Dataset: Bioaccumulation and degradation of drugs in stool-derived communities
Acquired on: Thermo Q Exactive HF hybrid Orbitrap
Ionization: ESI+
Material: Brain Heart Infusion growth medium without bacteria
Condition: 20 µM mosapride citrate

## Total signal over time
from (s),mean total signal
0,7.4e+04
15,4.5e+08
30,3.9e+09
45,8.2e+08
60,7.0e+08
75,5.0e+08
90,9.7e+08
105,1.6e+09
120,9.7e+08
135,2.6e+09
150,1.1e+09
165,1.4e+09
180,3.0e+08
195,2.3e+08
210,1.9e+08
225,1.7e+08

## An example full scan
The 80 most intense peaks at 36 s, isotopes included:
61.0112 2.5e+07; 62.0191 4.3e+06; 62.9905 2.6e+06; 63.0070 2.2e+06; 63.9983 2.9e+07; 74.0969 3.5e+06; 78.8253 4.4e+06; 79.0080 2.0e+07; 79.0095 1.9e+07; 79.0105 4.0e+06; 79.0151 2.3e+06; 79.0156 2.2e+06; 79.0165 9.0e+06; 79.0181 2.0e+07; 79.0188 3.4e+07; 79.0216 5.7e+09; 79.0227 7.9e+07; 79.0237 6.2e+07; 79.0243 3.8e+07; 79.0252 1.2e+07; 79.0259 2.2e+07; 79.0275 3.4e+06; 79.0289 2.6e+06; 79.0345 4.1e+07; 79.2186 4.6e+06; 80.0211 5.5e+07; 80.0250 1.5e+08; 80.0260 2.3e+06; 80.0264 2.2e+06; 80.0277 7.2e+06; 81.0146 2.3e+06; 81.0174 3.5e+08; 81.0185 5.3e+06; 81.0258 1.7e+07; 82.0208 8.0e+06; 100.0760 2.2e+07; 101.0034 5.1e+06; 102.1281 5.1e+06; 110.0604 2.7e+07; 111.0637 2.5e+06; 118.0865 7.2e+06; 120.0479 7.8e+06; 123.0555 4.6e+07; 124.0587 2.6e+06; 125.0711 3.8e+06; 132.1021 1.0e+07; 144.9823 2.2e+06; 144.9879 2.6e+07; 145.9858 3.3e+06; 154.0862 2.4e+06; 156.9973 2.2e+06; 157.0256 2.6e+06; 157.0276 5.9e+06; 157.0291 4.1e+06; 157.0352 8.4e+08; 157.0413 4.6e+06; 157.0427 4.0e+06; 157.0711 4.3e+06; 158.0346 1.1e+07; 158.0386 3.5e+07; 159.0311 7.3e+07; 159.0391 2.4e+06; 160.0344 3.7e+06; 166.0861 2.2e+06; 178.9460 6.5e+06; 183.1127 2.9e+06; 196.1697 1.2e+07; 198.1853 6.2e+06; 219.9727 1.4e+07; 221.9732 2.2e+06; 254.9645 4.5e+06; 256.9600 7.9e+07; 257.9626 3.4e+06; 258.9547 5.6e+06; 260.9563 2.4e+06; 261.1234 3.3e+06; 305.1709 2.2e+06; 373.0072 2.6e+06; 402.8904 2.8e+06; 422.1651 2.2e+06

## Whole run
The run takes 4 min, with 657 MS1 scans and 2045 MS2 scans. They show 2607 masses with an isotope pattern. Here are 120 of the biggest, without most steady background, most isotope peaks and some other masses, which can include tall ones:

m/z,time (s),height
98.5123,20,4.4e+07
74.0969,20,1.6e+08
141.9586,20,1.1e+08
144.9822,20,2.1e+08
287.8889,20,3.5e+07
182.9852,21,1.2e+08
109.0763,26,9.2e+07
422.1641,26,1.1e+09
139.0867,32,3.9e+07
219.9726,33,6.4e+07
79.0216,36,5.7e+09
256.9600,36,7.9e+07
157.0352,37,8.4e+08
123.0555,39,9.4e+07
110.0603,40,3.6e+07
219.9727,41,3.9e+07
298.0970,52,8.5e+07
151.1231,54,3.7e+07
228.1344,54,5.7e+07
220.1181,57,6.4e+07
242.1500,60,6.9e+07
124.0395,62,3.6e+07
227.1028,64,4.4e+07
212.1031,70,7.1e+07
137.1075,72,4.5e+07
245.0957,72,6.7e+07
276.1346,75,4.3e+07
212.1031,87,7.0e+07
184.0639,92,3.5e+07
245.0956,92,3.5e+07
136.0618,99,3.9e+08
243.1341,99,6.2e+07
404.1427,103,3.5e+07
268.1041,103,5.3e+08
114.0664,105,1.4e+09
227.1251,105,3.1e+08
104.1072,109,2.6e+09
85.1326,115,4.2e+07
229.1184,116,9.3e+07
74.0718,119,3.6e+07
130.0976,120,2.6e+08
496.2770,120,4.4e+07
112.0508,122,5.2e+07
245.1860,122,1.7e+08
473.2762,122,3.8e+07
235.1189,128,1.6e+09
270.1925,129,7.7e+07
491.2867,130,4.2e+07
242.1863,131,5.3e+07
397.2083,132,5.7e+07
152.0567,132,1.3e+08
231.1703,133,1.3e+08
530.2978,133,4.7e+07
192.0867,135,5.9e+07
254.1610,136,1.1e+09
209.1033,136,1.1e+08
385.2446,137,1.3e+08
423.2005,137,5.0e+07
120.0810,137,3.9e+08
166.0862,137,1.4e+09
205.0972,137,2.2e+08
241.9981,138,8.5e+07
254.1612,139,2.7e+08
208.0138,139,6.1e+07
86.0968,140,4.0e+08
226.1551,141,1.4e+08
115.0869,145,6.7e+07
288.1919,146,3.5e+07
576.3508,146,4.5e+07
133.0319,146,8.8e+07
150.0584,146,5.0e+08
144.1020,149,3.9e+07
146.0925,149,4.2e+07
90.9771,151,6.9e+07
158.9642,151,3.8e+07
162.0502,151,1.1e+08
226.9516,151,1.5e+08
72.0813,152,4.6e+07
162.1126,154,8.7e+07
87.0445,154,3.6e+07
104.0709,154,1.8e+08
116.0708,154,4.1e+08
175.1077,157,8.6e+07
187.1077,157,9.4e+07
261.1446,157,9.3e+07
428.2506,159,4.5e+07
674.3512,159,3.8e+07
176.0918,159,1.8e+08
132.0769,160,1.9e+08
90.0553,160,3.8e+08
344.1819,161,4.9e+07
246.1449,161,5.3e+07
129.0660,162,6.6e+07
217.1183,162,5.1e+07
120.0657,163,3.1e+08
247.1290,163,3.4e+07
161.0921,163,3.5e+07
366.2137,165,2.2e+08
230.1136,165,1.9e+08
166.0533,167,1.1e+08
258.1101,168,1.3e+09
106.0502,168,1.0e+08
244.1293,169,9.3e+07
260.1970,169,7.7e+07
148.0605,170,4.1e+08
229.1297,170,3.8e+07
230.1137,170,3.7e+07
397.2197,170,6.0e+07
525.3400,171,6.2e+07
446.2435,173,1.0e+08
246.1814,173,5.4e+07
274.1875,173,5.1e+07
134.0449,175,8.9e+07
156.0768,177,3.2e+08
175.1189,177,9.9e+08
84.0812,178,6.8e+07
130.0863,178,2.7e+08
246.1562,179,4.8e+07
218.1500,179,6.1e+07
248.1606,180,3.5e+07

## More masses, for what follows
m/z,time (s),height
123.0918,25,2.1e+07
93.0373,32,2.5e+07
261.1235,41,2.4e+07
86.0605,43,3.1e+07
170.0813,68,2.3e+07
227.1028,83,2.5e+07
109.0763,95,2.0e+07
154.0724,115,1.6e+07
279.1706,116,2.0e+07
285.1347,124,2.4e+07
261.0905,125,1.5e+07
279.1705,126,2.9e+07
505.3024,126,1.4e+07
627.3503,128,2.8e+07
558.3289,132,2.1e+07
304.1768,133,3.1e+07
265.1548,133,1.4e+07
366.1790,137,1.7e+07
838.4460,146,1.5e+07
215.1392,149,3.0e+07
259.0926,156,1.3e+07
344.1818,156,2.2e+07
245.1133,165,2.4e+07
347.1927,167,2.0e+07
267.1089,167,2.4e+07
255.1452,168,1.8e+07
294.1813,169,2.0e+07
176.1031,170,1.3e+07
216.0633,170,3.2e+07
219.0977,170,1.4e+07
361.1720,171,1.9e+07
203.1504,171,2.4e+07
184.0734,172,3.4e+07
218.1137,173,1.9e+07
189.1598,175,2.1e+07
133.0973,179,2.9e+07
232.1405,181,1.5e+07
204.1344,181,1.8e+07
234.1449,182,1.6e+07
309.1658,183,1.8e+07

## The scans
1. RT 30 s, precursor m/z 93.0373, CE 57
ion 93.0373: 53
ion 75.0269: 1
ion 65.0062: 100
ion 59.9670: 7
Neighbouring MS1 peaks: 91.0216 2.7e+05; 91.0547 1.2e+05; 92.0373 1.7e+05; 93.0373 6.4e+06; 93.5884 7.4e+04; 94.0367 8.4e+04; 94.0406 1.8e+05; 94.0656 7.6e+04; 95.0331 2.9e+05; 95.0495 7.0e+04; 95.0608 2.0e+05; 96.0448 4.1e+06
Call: [M+H]+ of C3H8OS; best candidate, uncertain: 1-methylsulfinylethane, CCS(C)=O. (p = 0.51).
Candidates for C3H8OS [M+H]+, with the chance of each: 1-methylsulfinylethane, CCS(C)=O: 51% | other: 49%
Annotated peaks: m/z 93.0373 C3H9OS+ (precursor) | m/z 65.0062 CH5OS+

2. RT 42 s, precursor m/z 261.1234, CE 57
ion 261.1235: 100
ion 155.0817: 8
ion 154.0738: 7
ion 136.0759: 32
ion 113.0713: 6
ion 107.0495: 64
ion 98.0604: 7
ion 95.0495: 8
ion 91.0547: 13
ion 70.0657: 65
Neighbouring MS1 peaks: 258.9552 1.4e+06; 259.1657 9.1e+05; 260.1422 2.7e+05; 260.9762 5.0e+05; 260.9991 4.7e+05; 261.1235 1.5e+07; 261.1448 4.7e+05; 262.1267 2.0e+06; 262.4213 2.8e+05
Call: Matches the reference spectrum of cyclo(tyrosyl-prolyl). Formula C14H16N2O3, ion [M+H]+, structure O=C1C(Cc2ccc(O)cc2)N=C(O)C2CCCN12. Compound class: Organic acids and derivatives > Carboxylic acids and derivatives.
Annotated peaks: m/z 261.1235 C14H17N2O3+ (precursor) | m/z 155.0817 C7H11N2O2+ | m/z 154.0738 C7H10N2O2+• | m/z 136.0759 C8H10NO+ tyrosine immonium | m/z 113.0713 C5H9N2O+ | m/z 107.0495 C7H7O+ hydroxybenzyl | m/z 98.0604 C5H8NO+ | m/z 95.0495 C6H7O+ | m/z 91.0547 C7H7+ benzyl/tropylium | m/z 70.0657 C4H8N+ pyrrolinium (proline/pyrrolidine immonium)

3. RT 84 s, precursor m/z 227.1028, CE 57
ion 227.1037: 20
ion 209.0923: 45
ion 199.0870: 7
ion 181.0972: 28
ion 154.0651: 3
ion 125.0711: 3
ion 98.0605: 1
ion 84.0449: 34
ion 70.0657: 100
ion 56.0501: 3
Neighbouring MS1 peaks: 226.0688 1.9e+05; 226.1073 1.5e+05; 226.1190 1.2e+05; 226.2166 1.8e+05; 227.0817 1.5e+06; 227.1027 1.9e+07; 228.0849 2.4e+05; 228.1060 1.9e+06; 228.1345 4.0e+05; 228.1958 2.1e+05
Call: Tentatively Cyclo(Pro-Glu), O=C(O)CCC1NC(=O)C2CCCN2C1=O or a related isomer (C10H14N2O4, [M+H]+). (p = 0.59). Class: Carboxylic acids and derivatives.
Annotated peaks: m/z 227.1037 C10H15N2O4+ (precursor) | m/z 209.0923 C10H13N2O3+ | m/z 181.0972 C9H13N2O2+ | m/z 84.0449 C4H6NO+ | m/z 70.0657 C4H8N+

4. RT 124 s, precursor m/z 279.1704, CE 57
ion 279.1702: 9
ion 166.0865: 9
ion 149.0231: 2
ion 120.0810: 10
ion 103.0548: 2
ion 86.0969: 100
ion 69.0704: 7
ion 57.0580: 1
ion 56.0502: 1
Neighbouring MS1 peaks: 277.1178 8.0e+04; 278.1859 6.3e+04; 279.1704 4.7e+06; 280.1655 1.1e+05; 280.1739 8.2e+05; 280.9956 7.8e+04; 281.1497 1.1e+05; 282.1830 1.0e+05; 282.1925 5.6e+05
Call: Tentatively H-Leu-Phe-OH, CC(C)CC(N)C(=O)NC(Cc1ccccc1)C(=O)O or a related isomer (C15H22N2O3, [M+H]+). (p = 0.52). Class: Carboxylic acids and derivatives.
Annotated peaks: m/z 279.1702 C15H23N2O3+ (precursor) | m/z 166.0865 C9H12NO2+ | m/z 120.0810 C8H10N+ | m/z 86.0969 C5H12N+ | m/z 69.0704 C5H9+

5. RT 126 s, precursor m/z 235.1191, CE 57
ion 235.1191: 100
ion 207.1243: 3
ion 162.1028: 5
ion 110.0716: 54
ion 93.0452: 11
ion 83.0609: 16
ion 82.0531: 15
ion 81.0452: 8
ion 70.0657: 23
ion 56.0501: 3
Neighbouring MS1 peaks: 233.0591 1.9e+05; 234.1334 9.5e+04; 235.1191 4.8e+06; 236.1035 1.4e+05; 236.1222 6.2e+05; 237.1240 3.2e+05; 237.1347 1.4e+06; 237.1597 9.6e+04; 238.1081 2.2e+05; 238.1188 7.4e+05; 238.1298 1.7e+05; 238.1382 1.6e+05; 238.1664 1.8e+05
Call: C11H14N4O2, seen as [M+H]+. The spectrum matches Cyclo(his-pro), O=C1NC(Cc2cnc[nH]2)C(=O)N2CCCC12 (MSI level 2). Stereochemistry is not determined. Compound class: Organic acids and derivatives / Carboxylic acids and derivatives.
Annotated peaks: m/z 235.1191 C11H15N4O2+ (precursor) | m/z 207.1243 C10H15N4O+ | m/z 162.1028 C9H12N3+ | m/z 110.0716 C5H8N3+ histidine immonium | m/z 93.0452 C5H5N2+ | m/z 83.0609 C4H7N2+ | m/z 81.0452 C4H5N2+ | m/z 70.0657 C4H8N+ pyrrolinium (proline/pyrrolidine immonium) | m/z 56.0501 C3H6N+

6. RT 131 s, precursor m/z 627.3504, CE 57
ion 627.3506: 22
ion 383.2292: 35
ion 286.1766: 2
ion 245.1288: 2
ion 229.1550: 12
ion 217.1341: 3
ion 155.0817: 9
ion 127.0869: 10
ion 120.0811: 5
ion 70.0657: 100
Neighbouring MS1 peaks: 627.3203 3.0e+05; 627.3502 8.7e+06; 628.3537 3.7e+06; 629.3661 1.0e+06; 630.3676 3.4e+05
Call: Likely Isoleucine, L-prolyl-phenylalanyl-prolylglycyl-prolyl-, CCC(C)C(NC(=O)C1CCCN1C(=O)CNC(=O)C1CCCN1C(=O)C(Cc1ccccc1)NC(=O)C1CCCN1)C(=O)O or a close isomer (C32H46N6O7, [M+H]+). (p = 0.73). Class: Polypeptides.
Annotated peaks: m/z 627.3506 C32H47N6O7+ (precursor) | m/z 383.2292 C18H31N4O5+ | m/z 229.1550 C11H21N2O3+ | m/z 155.0817 C7H11N2O2+ | m/z 127.0869 C6H11N2O+ | m/z 120.0811 C8H10N+ | m/z 70.0657 C4H8N+

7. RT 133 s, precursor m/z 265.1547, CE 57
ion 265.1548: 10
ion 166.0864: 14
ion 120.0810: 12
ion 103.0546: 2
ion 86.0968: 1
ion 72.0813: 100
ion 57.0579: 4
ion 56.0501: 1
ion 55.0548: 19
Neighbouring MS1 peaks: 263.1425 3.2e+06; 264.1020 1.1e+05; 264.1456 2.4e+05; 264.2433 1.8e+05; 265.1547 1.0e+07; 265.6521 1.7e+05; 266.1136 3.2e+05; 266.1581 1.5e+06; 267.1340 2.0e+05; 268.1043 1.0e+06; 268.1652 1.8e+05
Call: Putatively Valylphenylalanine (C14H20N2O3, [M+H]+): CC(C)C(N)C(=O)NC(Cc1ccccc1)C(=O)O. Belongs to Organic acids and derivatives / Carboxylic acids and derivatives.
Annotated peaks: m/z 265.1548 C14H21N2O3+ (precursor) | m/z 166.0864 C9H12NO2+ | m/z 120.0810 C8H10N+ phenylalanine immonium | m/z 103.0546 C8H7+ | m/z 72.0813 C4H10N+ valine immonium | m/z 55.0548 C4H7+

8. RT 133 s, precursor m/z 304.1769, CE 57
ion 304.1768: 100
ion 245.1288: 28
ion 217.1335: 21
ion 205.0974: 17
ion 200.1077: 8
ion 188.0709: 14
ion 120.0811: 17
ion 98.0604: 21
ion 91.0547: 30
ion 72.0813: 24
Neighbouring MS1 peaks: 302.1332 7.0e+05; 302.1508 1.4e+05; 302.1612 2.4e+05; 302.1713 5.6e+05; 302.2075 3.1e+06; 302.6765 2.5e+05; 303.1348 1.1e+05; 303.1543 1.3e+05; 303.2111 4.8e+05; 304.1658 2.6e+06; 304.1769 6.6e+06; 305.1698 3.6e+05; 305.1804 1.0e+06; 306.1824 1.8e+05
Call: Likely N=C(N)NCCCC1NC(=O)C(Cc2ccccc2)NC1=O or a close isomer (C15H21N5O2, [M+H]+). (p = 0.71). Class: Carboxylic acids and derivatives.
Annotated peaks: m/z 304.1768 C15H22N5O2+ (precursor) | m/z 245.1288 C14H17N2O2+ | m/z 217.1335 C13H17N2O+ | m/z 205.0974 C11H13N2O2+ | m/z 200.1077 C13H14NO+ | m/z 188.0709 C11H10NO2+ | m/z 120.0811 C8H10N+ | m/z 98.0604 C5H8NO+ | m/z 91.0547 C7H7+ | m/z 72.0813 C4H10N+

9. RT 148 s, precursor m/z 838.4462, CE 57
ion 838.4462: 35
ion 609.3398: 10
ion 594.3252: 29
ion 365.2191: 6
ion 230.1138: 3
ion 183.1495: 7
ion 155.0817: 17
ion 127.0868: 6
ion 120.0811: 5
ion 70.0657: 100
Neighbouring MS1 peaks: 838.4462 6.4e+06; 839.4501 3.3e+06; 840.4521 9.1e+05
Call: Tentatively CCC(C)C(NC(=O)C1CCCN1C(=O)CNC(=O)C1CCCN1C(=O)C(Cc1ccccc1)NC(=O)C1CCCN1)C(=O)N1CCCC1C(=O)NC(CC(N)=O)C(=O)O or a related isomer (C41H59N9O10, [M+H]+). (p = 0.50).
Candidates for C41H59N9O10 [M+H]+, with the chance of each: CCC(C)C(NC(=O)C1CCCN1C(=O)CNC(=O)C1CCCN1C(=O)C(Cc1ccccc1)NC(=O)C1CCCN1)C(=O)N1CCCC1C(=O)NC(CC(N)=O)C(=O)O: 42% | CC(C)CC(NC(=O)C1CCCN1C(=O)CNC(=O)C1CCCN1C(=O)C(Cc1ccccc1)NC(=O)C1CCCN1)C(=O)N1CCCC1C(=O)NC(CC(N)=O)C(=O)O (in silico): 3% | other: 55%
Annotated peaks: m/z 838.4462 C41H60N9O10+ (precursor) | m/z 594.3252 C27H44N7O8+ | m/z 183.1495 C10H19N2O+ | m/z 155.0817 C7H11N2O2+ | m/z 127.0868 C6H11N2O+ | m/z 120.0811 C8H10N+ | m/z 70.0657 C4H8N+

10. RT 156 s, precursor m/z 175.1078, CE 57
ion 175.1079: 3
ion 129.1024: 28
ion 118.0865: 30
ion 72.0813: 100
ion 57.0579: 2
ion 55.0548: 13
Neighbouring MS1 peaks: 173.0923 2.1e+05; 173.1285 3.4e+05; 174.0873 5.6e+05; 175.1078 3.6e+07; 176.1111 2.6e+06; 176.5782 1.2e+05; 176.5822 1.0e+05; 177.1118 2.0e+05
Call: C7H14N2O3, seen as [M+H]+. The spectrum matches Gly-Val, CC(C)C(N=C(O)CN)C(=O)O (MSI level 2). Compound class: Carboxylic acids and derivatives.
Annotated peaks: m/z 175.1079 C7H15N2O3+ (precursor) | m/z 129.1024 C6H13N2O+ | m/z 118.0865 C5H12NO2+ | m/z 72.0813 C4H10N+ valine immonium | m/z 55.0548 C4H7+

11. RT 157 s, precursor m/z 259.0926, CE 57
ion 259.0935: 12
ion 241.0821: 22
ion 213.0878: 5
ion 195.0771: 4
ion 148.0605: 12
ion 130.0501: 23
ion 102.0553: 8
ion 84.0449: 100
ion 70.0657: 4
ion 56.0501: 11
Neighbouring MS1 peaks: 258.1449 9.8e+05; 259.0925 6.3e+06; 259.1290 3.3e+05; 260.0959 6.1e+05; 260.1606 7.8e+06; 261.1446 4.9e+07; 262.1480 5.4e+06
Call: Tentatively Glu-glu, NC(CCC(=O)O)C(=O)NC(CCC(=O)O)C(=O)O or a related isomer (C10H16N2O7, [M+H-H2O]+). (p = 0.54). Class: Carboxylic acids and derivatives.
Annotated peaks: m/z 259.0935 C10H15N2O6+ (precursor) | m/z 241.0821 C10H13N2O5+ | m/z 213.0878 C9H13N2O4+ | m/z 148.0605 C5H10NO4+ | m/z 130.0501 C5H8NO3+ | m/z 102.0553 C4H8NO2+ | m/z 84.0449 C4H6NO+ | m/z 70.0657 C4H8N+ | m/z 56.0501 C3H6N+

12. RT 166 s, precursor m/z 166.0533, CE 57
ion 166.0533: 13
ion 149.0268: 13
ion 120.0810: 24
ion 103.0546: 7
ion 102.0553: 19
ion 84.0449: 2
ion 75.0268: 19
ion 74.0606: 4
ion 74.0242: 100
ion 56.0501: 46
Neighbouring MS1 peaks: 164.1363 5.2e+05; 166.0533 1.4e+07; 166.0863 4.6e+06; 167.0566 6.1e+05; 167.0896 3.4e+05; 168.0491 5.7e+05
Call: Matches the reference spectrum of Methionine sulfoxide. Formula C5H11NO3S, ion [M+H]+, structure C(CC(N)C(=O)O)S(C)=O. (Carboxylic acids and derivatives).
Annotated peaks: m/z 166.0533 C5H12NO3S+ (precursor) | m/z 149.0268 C5H9O3S+ | m/z 102.0553 C4H8NO2+ | m/z 84.0449 C4H6NO+ | m/z 74.0606 C3H8NO+ | m/z 74.0242 C2H4NO2+ | m/z 56.0501 C3H6N+

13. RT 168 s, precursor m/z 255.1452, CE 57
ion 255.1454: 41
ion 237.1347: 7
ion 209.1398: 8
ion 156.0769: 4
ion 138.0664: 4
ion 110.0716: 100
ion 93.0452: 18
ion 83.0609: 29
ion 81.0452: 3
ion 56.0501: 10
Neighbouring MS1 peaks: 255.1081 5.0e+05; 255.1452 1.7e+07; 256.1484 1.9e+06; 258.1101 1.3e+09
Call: Tentative: histidyl-dl-valine (C11H18N4O3, [M+H]+), CC(C)C(NC(=O)C(N)Cc1cnc[nH]1)C(=O)O, or a close isomer. Compound class: Carboxylic acids and derivatives.
Annotated peaks: m/z 255.1454 C11H19N4O3+ (precursor) | m/z 237.1347 C11H17N4O2+ | m/z 209.1398 C10H17N4O+ | m/z 156.0769 C6H10N3O2+ | m/z 138.0664 C6H8N3O+ | m/z 110.0716 C5H8N3+ | m/z 93.0452 C5H5N2+ | m/z 83.0609 C4H7N2+

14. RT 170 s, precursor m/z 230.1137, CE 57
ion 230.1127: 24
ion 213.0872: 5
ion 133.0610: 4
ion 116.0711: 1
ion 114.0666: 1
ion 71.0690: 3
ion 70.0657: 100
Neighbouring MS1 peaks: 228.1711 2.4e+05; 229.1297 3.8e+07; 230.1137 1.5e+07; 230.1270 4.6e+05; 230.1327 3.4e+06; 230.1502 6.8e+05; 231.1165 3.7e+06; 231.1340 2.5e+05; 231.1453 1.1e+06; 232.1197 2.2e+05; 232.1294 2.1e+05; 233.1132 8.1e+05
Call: Tentatively prolylasparagine, NC(=O)CC(NC(=O)C1CCCN1)C(=O)O or a related isomer (C9H15N3O4, [M+H]+). (p = 0.69). Class: Peptidomimetics.
Annotated peaks: m/z 230.1127 C9H16N3O4+ (precursor) | m/z 213.0872 C9H13N2O4+ | m/z 133.0610 C4H9N2O3+ | m/z 70.0657 C4H8N+

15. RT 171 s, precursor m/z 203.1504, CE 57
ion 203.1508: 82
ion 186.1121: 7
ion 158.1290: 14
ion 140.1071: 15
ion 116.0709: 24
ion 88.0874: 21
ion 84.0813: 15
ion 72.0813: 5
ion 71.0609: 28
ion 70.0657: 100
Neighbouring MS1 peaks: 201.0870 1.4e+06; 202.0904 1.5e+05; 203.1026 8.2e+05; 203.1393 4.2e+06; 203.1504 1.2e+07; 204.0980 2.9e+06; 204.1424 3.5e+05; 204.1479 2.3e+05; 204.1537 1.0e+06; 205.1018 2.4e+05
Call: [M+H]+ of C8H18N4O2; best candidate, uncertain: Symmetric dimethylarginine, CN=C(NC)NCCCC(N)C(=O)O. (p = 0.63). Class: Carboxylic acids and derivatives.
Candidates for C8H18N4O2 [M+H]+, with the chance of each: Symmetric dimethylarginine, CN=C(NC)NCCCC(N)C(=O)O: 63% | N,N-dimethylarginine, [H]N=C(NCCCC(N)C(=O)O)N(C)C: 3% | other: 34%
Annotated peaks: m/z 203.1508 C8H19N4O2+ (precursor) | m/z 158.1290 C7H16N3O+ | m/z 116.0709 C5H10NO2+ | m/z 88.0874 C3H10N3+ | m/z 84.0813 C5H10N+ | m/z 72.0813 C4H10N+ | m/z 71.0609 C3H7N2+ | m/z 70.0657 C4H8N+

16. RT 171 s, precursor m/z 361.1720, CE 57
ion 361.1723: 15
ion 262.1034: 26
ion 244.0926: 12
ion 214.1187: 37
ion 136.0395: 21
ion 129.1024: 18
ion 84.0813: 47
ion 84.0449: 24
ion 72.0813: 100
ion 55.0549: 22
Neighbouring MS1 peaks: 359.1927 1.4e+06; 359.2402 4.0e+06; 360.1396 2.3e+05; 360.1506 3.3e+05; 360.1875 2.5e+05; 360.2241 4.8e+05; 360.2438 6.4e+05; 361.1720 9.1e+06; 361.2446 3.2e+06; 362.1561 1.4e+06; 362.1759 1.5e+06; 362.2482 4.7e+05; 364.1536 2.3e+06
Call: Tentatively Val-Asn-Glu, CC(C)C(N)C(=O)NC(CC(N)=O)C(=O)NC(CCC(=O)O)C(=O)O or a related isomer (C14H24N4O7, [M+H]+). (p = 0.59).
Annotated peaks: m/z 361.1723 C14H25N4O7+ (precursor) | m/z 262.1034 C9H16N3O6+ | m/z 244.0926 C9H14N3O5+ | m/z 214.1187 C9H16N3O3+ | m/z 136.0395 C7H6NO2+ | m/z 129.1024 C6H13N2O+ | m/z 84.0813 C5H10N+ | m/z 84.0449 C4H6NO+ | m/z 72.0813 C4H10N+ | m/z 55.0549 C4H7+

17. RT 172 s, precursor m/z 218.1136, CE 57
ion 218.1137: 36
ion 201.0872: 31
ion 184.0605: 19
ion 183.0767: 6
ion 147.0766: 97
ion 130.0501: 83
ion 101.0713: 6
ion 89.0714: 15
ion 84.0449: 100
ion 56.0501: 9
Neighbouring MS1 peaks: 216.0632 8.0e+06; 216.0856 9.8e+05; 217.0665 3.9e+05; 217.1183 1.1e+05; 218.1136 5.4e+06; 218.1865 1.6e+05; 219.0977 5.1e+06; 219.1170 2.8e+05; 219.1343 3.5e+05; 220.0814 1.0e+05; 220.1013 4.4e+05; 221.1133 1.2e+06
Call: Tentatively Alanyl-l-glutamine, CC(N)C(=O)NC(CCC(N)=O)C(=O)O or a related isomer (C8H15N3O4, [M+H]+). (p = 0.66). Class: Carboxylic acids and derivatives.
Annotated peaks: m/z 218.1137 C8H16N3O4+ (precursor) | m/z 201.0872 C8H13N2O4+ | m/z 183.0767 C8H11N2O3+ | m/z 147.0766 C5H11N2O3+ | m/z 130.0501 C5H8NO3+ | m/z 101.0713 C4H9N2O+ | m/z 89.0714 C3H9N2O+ | m/z 84.0449 C4H6NO+ | m/z 56.0501 C3H6N+

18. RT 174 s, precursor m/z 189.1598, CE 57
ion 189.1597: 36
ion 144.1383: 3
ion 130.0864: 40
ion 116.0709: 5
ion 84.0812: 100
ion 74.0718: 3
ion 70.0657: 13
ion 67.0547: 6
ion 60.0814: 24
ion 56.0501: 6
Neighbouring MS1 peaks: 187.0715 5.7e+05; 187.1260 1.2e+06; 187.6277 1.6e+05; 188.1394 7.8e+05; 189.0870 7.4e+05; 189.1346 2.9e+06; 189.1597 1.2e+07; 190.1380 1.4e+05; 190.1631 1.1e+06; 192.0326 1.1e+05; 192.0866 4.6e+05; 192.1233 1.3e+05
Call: [M+H]+ of Nepsilon,nepsilon,nepsilon-trimethyllysine (C9H20N2O2); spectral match. C[N+](C)(C)CCCCC(N)C(=O)[O-]. Class: Organic acids and derivatives / Carboxylic acids and derivatives.
Annotated peaks: m/z 189.1597 C9H21N2O2+ (precursor) | m/z 144.1383 C8H18NO+ | m/z 130.0864 C6H12NO2+ | m/z 84.0812 C5H10N+ | m/z 67.0547 C5H7+ | m/z 60.0814 C3H10N+ protonated trimethylamine | m/z 56.0501 C3H6N+

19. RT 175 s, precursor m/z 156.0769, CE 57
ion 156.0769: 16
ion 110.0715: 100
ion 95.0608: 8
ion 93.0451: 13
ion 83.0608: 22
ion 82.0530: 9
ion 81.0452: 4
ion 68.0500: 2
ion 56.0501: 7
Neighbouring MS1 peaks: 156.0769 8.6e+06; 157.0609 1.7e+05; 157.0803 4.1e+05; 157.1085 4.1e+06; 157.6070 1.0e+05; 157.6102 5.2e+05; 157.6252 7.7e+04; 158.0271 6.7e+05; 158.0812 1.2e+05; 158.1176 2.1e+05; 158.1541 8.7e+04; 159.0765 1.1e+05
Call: [M+H]+ of histidine (C6H9N3O2); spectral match. NC(Cc1cnc[nH]1)C(=O)O. (Organic acids and derivatives / Carboxylic acids and derivatives).
Annotated peaks: m/z 156.0769 C6H10N3O2+ (precursor) | m/z 110.0715 C5H8N3+ histidine immonium | m/z 95.0608 C5H7N2+ | m/z 93.0451 C5H5N2+ | m/z 83.0608 C4H7N2+ | m/z 81.0452 C4H5N2+ | m/z 68.0500 C4H6N+ | m/z 56.0501 C3H6N+

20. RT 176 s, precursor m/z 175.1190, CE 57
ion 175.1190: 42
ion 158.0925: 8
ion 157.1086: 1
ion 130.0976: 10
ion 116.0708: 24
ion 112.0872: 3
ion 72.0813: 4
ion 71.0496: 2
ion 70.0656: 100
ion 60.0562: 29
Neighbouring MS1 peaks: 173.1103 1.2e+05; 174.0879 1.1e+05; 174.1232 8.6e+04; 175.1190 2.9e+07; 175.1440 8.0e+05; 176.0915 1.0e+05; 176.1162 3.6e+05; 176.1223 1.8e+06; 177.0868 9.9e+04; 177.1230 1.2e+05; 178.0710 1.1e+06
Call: [M+H]+, C6H14N4O2, N=C(N)NCCCC(N)C(=O)O, Arginine [level 2]. Belongs to Organic acids and derivatives / Carboxylic acids and derivatives.
Annotated peaks: m/z 175.1190 C6H15N4O2+ (precursor) | m/z 158.0925 C6H12N3O2+ | m/z 130.0976 C5H12N3O+ | m/z 116.0708 C5H10NO2+ | m/z 112.0872 C5H10N3+ | m/z 72.0813 C4H10N+ | m/z 71.0496 C4H7O+ | m/z 70.0656 C4H8N+

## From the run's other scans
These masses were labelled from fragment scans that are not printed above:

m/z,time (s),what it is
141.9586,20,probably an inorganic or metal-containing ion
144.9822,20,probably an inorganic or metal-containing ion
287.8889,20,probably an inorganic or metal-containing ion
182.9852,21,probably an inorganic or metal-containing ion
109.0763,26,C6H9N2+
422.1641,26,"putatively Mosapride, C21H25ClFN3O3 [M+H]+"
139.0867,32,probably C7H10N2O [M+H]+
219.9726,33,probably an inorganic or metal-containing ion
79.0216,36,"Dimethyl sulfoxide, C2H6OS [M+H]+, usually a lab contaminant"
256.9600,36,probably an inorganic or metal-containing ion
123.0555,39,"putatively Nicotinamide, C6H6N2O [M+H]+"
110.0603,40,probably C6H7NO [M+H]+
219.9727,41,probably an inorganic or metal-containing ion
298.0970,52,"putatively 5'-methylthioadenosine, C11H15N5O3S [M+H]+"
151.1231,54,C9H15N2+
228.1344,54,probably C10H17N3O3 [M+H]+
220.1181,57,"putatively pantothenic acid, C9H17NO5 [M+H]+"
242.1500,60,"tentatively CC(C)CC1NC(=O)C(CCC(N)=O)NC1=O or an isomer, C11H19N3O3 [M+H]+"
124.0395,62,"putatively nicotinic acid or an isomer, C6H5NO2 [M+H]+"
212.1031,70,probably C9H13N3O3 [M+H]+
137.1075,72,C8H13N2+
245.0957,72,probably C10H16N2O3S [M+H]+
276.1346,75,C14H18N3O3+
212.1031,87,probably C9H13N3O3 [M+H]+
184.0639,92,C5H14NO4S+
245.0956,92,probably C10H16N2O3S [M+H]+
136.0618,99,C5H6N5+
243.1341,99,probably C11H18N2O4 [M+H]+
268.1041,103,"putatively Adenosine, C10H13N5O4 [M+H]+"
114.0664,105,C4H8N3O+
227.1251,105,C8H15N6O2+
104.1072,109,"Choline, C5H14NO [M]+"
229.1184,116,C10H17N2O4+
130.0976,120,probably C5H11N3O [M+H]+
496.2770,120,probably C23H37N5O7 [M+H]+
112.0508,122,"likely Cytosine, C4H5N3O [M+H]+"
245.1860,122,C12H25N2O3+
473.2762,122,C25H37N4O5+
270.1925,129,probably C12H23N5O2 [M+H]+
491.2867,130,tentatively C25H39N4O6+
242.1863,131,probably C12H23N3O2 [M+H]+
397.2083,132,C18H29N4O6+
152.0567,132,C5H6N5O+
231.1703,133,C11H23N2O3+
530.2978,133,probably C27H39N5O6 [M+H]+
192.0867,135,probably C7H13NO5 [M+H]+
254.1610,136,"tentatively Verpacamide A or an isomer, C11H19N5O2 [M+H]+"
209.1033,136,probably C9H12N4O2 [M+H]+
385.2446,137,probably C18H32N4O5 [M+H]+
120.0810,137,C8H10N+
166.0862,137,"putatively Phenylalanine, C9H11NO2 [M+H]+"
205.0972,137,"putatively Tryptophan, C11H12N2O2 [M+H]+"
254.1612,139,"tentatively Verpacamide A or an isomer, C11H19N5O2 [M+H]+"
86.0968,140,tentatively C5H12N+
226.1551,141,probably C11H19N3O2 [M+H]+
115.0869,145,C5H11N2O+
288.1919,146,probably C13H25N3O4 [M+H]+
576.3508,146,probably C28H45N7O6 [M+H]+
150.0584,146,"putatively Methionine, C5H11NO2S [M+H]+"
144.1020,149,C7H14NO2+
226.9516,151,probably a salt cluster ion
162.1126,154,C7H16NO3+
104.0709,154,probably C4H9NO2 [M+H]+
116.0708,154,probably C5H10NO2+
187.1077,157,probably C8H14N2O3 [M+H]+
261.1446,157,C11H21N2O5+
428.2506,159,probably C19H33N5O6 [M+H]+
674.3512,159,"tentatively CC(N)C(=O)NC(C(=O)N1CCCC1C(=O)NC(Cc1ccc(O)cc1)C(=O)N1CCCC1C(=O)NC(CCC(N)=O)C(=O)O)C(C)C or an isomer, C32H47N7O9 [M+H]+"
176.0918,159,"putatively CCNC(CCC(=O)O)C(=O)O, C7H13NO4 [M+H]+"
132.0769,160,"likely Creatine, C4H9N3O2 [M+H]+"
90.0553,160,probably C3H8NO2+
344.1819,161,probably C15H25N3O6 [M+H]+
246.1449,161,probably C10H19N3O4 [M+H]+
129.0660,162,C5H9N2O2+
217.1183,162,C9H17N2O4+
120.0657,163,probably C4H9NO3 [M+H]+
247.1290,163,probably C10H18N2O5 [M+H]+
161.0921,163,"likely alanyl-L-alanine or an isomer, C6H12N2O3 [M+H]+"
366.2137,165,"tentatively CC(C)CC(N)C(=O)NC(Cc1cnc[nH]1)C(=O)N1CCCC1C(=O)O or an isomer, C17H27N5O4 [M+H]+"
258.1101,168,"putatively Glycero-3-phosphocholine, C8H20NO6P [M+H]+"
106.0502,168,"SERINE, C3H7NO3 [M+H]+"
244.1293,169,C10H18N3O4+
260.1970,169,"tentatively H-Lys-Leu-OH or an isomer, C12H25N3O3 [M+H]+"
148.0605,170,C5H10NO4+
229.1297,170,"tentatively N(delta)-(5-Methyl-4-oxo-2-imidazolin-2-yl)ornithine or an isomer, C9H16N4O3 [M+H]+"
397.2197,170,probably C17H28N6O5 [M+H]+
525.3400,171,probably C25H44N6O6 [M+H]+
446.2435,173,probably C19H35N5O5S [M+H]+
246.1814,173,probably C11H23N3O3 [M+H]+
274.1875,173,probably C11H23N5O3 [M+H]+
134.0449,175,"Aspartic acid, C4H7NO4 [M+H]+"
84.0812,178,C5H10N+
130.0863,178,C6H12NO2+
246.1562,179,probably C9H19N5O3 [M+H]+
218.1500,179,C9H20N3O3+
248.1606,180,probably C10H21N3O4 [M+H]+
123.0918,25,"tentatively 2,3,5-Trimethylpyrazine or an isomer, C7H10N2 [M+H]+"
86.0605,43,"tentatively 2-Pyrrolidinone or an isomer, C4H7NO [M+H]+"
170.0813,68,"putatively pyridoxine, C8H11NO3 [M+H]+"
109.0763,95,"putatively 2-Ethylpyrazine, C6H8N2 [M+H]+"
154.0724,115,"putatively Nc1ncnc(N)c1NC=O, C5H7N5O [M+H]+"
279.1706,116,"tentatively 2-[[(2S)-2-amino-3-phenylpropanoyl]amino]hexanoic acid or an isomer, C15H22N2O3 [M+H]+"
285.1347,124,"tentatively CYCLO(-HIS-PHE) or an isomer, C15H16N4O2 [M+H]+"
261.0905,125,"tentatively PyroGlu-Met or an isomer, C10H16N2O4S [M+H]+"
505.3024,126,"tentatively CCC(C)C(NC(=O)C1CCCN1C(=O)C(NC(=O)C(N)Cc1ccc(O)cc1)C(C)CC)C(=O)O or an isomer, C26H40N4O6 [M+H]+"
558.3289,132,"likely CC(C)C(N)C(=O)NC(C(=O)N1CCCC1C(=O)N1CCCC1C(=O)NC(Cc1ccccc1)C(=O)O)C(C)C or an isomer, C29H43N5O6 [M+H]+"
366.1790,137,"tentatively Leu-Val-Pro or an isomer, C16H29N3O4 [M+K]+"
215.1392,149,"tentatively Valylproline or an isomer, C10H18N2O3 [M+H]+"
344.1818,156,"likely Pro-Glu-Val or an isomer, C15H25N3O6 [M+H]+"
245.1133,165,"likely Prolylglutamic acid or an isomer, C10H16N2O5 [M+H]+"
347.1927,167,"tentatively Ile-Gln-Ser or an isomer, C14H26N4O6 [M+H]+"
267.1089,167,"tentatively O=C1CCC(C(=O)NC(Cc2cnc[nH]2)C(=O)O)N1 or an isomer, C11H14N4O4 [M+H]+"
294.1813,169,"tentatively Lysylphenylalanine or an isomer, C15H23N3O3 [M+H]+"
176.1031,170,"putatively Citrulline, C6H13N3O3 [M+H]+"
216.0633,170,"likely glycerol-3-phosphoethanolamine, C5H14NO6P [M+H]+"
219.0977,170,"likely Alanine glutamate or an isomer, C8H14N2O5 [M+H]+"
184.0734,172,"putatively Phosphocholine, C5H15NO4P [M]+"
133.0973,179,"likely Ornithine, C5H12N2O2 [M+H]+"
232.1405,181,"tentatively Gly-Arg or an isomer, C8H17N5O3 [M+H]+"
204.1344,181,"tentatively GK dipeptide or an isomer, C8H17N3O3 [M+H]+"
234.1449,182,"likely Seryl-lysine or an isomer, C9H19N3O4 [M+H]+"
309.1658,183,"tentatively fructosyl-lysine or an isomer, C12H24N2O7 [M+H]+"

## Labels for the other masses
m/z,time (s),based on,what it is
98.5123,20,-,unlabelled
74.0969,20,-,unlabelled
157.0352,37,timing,"probably [2M+H]+ of the molecule that gives 79.0216 (Dimethyl sulfoxide), usually a lab contaminant"
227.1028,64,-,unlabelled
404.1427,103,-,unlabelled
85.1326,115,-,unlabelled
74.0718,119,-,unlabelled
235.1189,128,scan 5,"putatively Cyclo(his-pro), C11H14N4O2 [M+H]+"
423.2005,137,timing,probably [M+K]+ of the molecule that gives 385.2446 (C18H32N4O5)
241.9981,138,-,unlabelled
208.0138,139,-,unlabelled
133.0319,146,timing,probably [M+H-NH3]+ of the molecule that gives 150.0584 (putatively Methionine)
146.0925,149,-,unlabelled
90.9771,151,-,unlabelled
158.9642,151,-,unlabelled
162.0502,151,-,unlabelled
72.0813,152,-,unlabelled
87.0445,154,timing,probably [M+H-NH3]+ of the molecule that gives 104.0709 (C4H9NO2)
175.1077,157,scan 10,"putatively Gly-Val, C7H14N2O3 [M+H]+"
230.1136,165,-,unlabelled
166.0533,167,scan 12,"putatively Methionine sulfoxide, C5H11NO3S [M+H]+"
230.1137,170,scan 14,"tentatively prolylasparagine or an isomer, C9H15N3O4 [M+H]+"
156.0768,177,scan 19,"putatively histidine, C6H9N3O2 [M+H]+"
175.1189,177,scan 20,"putatively Arginine, C6H14N4O2 [M+H]+"
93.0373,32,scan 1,"tentatively 1-methylsulfinylethane, C3H8OS [M+H]+"
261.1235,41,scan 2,"putatively cyclo(tyrosyl-prolyl), C14H16N2O3 [M+H]+"
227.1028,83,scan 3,"tentatively Cyclo(Pro-Glu) or an isomer, C10H14N2O4 [M+H]+"
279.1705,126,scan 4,"tentatively H-Leu-Phe-OH or an isomer, C15H22N2O3 [M+H]+"
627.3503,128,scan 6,"likely Isoleucine, L-prolyl-phenylalanyl-prolylglycyl-prolyl- or an isomer, C32H46N6O7 [M+H]+"
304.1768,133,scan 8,"likely N=C(N)NCCCC1NC(=O)C(Cc2ccccc2)NC1=O or an isomer, C15H21N5O2 [M+H]+"
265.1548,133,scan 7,"putatively Valylphenylalanine, C14H20N2O3 [M+H]+"
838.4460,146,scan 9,"tentatively CCC(C)C(NC(=O)C1CCCN1C(=O)CNC(=O)C1CCCN1C(=O)C(Cc1ccccc1)NC(=O)C1CCCN1)C(=O)N1CCCC1C(=O)NC(CC(N)=O)C(=O)O or an isomer, C41H59N9O10 [M+H]+"
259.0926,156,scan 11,"tentatively Glu-glu or an isomer, C10H16N2O7 [M+H-H2O]+"
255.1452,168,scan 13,"tentatively histidyl-dl-valine or an isomer, C11H18N4O3 [M+H]+"
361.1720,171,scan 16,"tentatively Val-Asn-Glu or an isomer, C14H24N4O7 [M+H]+"
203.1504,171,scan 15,"tentatively Symmetric dimethylarginine, C8H18N4O2 [M+H]+"
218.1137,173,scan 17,"tentatively Alanyl-l-glutamine or an isomer, C8H15N3O4 [M+H]+"
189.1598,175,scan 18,"putatively Nepsilon,nepsilon,nepsilon-trimethyllysine, C9H20N2O2 [M+H]+"

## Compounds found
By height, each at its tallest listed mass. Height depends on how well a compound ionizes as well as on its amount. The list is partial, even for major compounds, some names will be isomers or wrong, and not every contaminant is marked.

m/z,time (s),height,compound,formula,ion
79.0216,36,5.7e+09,"Dimethyl sulfoxide, usually a lab contaminant",C2H6OS,[M+H]+
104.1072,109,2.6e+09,Choline,C5H14NO,[M]+
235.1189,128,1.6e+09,putatively Cyclo(his-pro),C11H14N4O2,[M+H]+
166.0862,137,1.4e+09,putatively Phenylalanine,C9H11NO2,[M+H]+
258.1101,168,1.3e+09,putatively Glycero-3-phosphocholine,C8H20NO6P,[M+H]+
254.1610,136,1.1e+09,tentatively Verpacamide A or an isomer,C11H19N5O2,[M+H]+
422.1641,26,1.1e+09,putatively Mosapride,C21H25ClFN3O3,[M+H]+
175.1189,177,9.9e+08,putatively Arginine,C6H14N4O2,[M+H]+
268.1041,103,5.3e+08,putatively Adenosine,C10H13N5O4,[M+H]+
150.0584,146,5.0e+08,putatively Methionine,C5H11NO2S,[M+H]+
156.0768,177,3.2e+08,putatively histidine,C6H9N3O2,[M+H]+
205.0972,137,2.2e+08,putatively Tryptophan,C11H12N2O2,[M+H]+
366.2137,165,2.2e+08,tentatively CC(C)CC(N)C(=O)NC(Cc1cnc[nH]1)C(=O)N1CCCC1C(=O)O or an isomer,C17H27N5O4,[M+H]+
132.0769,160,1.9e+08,likely Creatine,C4H9N3O2,[M+H]+
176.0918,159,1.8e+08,putatively CCNC(CCC(=O)O)C(=O)O,C7H13NO4,[M+H]+
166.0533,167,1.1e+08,putatively Methionine sulfoxide,C5H11NO3S,[M+H]+
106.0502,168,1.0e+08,SERINE,C3H7NO3,[M+H]+
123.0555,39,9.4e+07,putatively Nicotinamide,C6H6N2O,[M+H]+
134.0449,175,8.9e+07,Aspartic acid,C4H7NO4,[M+H]+
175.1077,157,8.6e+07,putatively Gly-Val,C7H14N2O3,[M+H]+
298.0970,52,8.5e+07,putatively 5'-methylthioadenosine,C11H15N5O3S,[M+H]+
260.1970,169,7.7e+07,tentatively H-Lys-Leu-OH or an isomer,C12H25N3O3,[M+H]+
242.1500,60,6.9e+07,tentatively CC(C)CC1NC(=O)C(CCC(N)=O)NC1=O or an isomer,C11H19N3O3,[M+H]+
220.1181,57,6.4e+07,putatively pantothenic acid,C9H17NO5,[M+H]+
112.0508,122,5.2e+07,likely Cytosine,C4H5N3O,[M+H]+
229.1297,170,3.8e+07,tentatively N(delta)-(5-Methyl-4-oxo-2-imidazolin-2-yl)ornithine or an isomer,C9H16N4O3,[M+H]+
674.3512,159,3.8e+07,tentatively CC(N)C(=O)NC(C(=O)N1CCCC1C(=O)NC(Cc1ccc(O)cc1)C(=O)N1CCCC1C(=O)NC(CCC(N)=O)C(=O)O)C(C)C or an isomer,C32H47N7O9,[M+H]+
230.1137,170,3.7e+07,tentatively prolylasparagine or an isomer,C9H15N3O4,[M+H]+
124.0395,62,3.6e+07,putatively nicotinic acid or an isomer,C6H5NO2,[M+H]+
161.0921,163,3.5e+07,likely alanyl-L-alanine or an isomer,C6H12N2O3,[M+H]+
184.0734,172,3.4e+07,putatively Phosphocholine,C5H15NO4P,[M]+
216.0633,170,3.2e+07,likely glycerol-3-phosphoethanolamine,C5H14NO6P,[M+H]+
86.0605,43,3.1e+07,tentatively 2-Pyrrolidinone or an isomer,C4H7NO,[M+H]+
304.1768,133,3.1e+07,likely N=C(N)NCCCC1NC(=O)C(Cc2ccccc2)NC1=O or an isomer,C15H21N5O2,[M+H]+
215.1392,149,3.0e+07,tentatively Valylproline or an isomer,C10H18N2O3,[M+H]+
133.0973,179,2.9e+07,likely Ornithine,C5H12N2O2,[M+H]+
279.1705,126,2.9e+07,tentatively H-Leu-Phe-OH or an isomer,C15H22N2O3,[M+H]+
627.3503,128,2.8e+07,"likely Isoleucine, L-prolyl-phenylalanyl-prolylglycyl-prolyl- or an isomer",C32H46N6O7,[M+H]+
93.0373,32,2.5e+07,tentatively 1-methylsulfinylethane,C3H8OS,[M+H]+
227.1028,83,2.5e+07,tentatively Cyclo(Pro-Glu) or an isomer,C10H14N2O4,[M+H]+
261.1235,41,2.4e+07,putatively cyclo(tyrosyl-prolyl),C14H16N2O3,[M+H]+
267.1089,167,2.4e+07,tentatively O=C1CCC(C(=O)NC(Cc2cnc[nH]2)C(=O)O)N1 or an isomer,C11H14N4O4,[M+H]+
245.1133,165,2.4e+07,likely Prolylglutamic acid or an isomer,C10H16N2O5,[M+H]+
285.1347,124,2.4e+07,tentatively CYCLO(-HIS-PHE) or an isomer,C15H16N4O2,[M+H]+
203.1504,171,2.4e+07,tentatively Symmetric dimethylarginine,C8H18N4O2,[M+H]+
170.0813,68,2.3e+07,putatively pyridoxine,C8H11NO3,[M+H]+
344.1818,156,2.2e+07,likely Pro-Glu-Val or an isomer,C15H25N3O6,[M+H]+
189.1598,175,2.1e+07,"putatively Nepsilon,nepsilon,nepsilon-trimethyllysine",C9H20N2O2,[M+H]+
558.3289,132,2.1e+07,likely CC(C)C(N)C(=O)NC(C(=O)N1CCCC1C(=O)N1CCCC1C(=O)NC(Cc1ccccc1)C(=O)O)C(C)C or an isomer,C29H43N5O6,[M+H]+
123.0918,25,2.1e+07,"tentatively 2,3,5-Trimethylpyrazine or an isomer",C7H10N2,[M+H]+
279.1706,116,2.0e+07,tentatively 2-[[(2S)-2-amino-3-phenylpropanoyl]amino]hexanoic acid or an isomer,C15H22N2O3,[M+H]+
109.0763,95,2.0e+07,putatively 2-Ethylpyrazine,C6H8N2,[M+H]+
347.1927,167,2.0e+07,tentatively Ile-Gln-Ser or an isomer,C14H26N4O6,[M+H]+
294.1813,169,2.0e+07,tentatively Lysylphenylalanine or an isomer,C15H23N3O3,[M+H]+
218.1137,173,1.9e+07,tentatively Alanyl-l-glutamine or an isomer,C8H15N3O4,[M+H]+
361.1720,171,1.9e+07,tentatively Val-Asn-Glu or an isomer,C14H24N4O7,[M+H]+
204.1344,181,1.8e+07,tentatively GK dipeptide or an isomer,C8H17N3O3,[M+H]+
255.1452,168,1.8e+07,tentatively histidyl-dl-valine or an isomer,C11H18N4O3,[M+H]+
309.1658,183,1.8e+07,tentatively fructosyl-lysine or an isomer,C12H24N2O7,[M+H]+
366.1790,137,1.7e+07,tentatively Leu-Val-Pro or an isomer,C16H29N3O4,[M+K]+
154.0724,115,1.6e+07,putatively Nc1ncnc(N)c1NC=O,C5H7N5O,[M+H]+
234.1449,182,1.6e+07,likely Seryl-lysine or an isomer,C9H19N3O4,[M+H]+
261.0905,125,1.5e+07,tentatively PyroGlu-Met or an isomer,C10H16N2O4S,[M+H]+
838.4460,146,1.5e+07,tentatively CCC(C)C(NC(=O)C1CCCN1C(=O)CNC(=O)C1CCCN1C(=O)C(Cc1ccccc1)NC(=O)C1CCCN1)C(=O)N1CCCC1C(=O)NC(CC(N)=O)C(=O)O or an isomer,C41H59N9O10,[M+H]+
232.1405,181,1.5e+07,tentatively Gly-Arg or an isomer,C8H17N5O3,[M+H]+
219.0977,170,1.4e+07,likely Alanine glutamate or an isomer,C8H14N2O5,[M+H]+
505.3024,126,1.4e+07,tentatively CCC(C)C(NC(=O)C1CCCN1C(=O)C(NC(=O)C(N)Cc1ccc(O)cc1)C(C)CC)C(=O)O or an isomer,C26H40N4O6,[M+H]+
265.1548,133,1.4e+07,putatively Valylphenylalanine,C14H20N2O3,[M+H]+
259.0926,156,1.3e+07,tentatively Glu-glu or an isomer,C10H16N2O7,[M+H-H2O]+
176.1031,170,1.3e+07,putatively Citrulline,C6H13N3O3,[M+H]+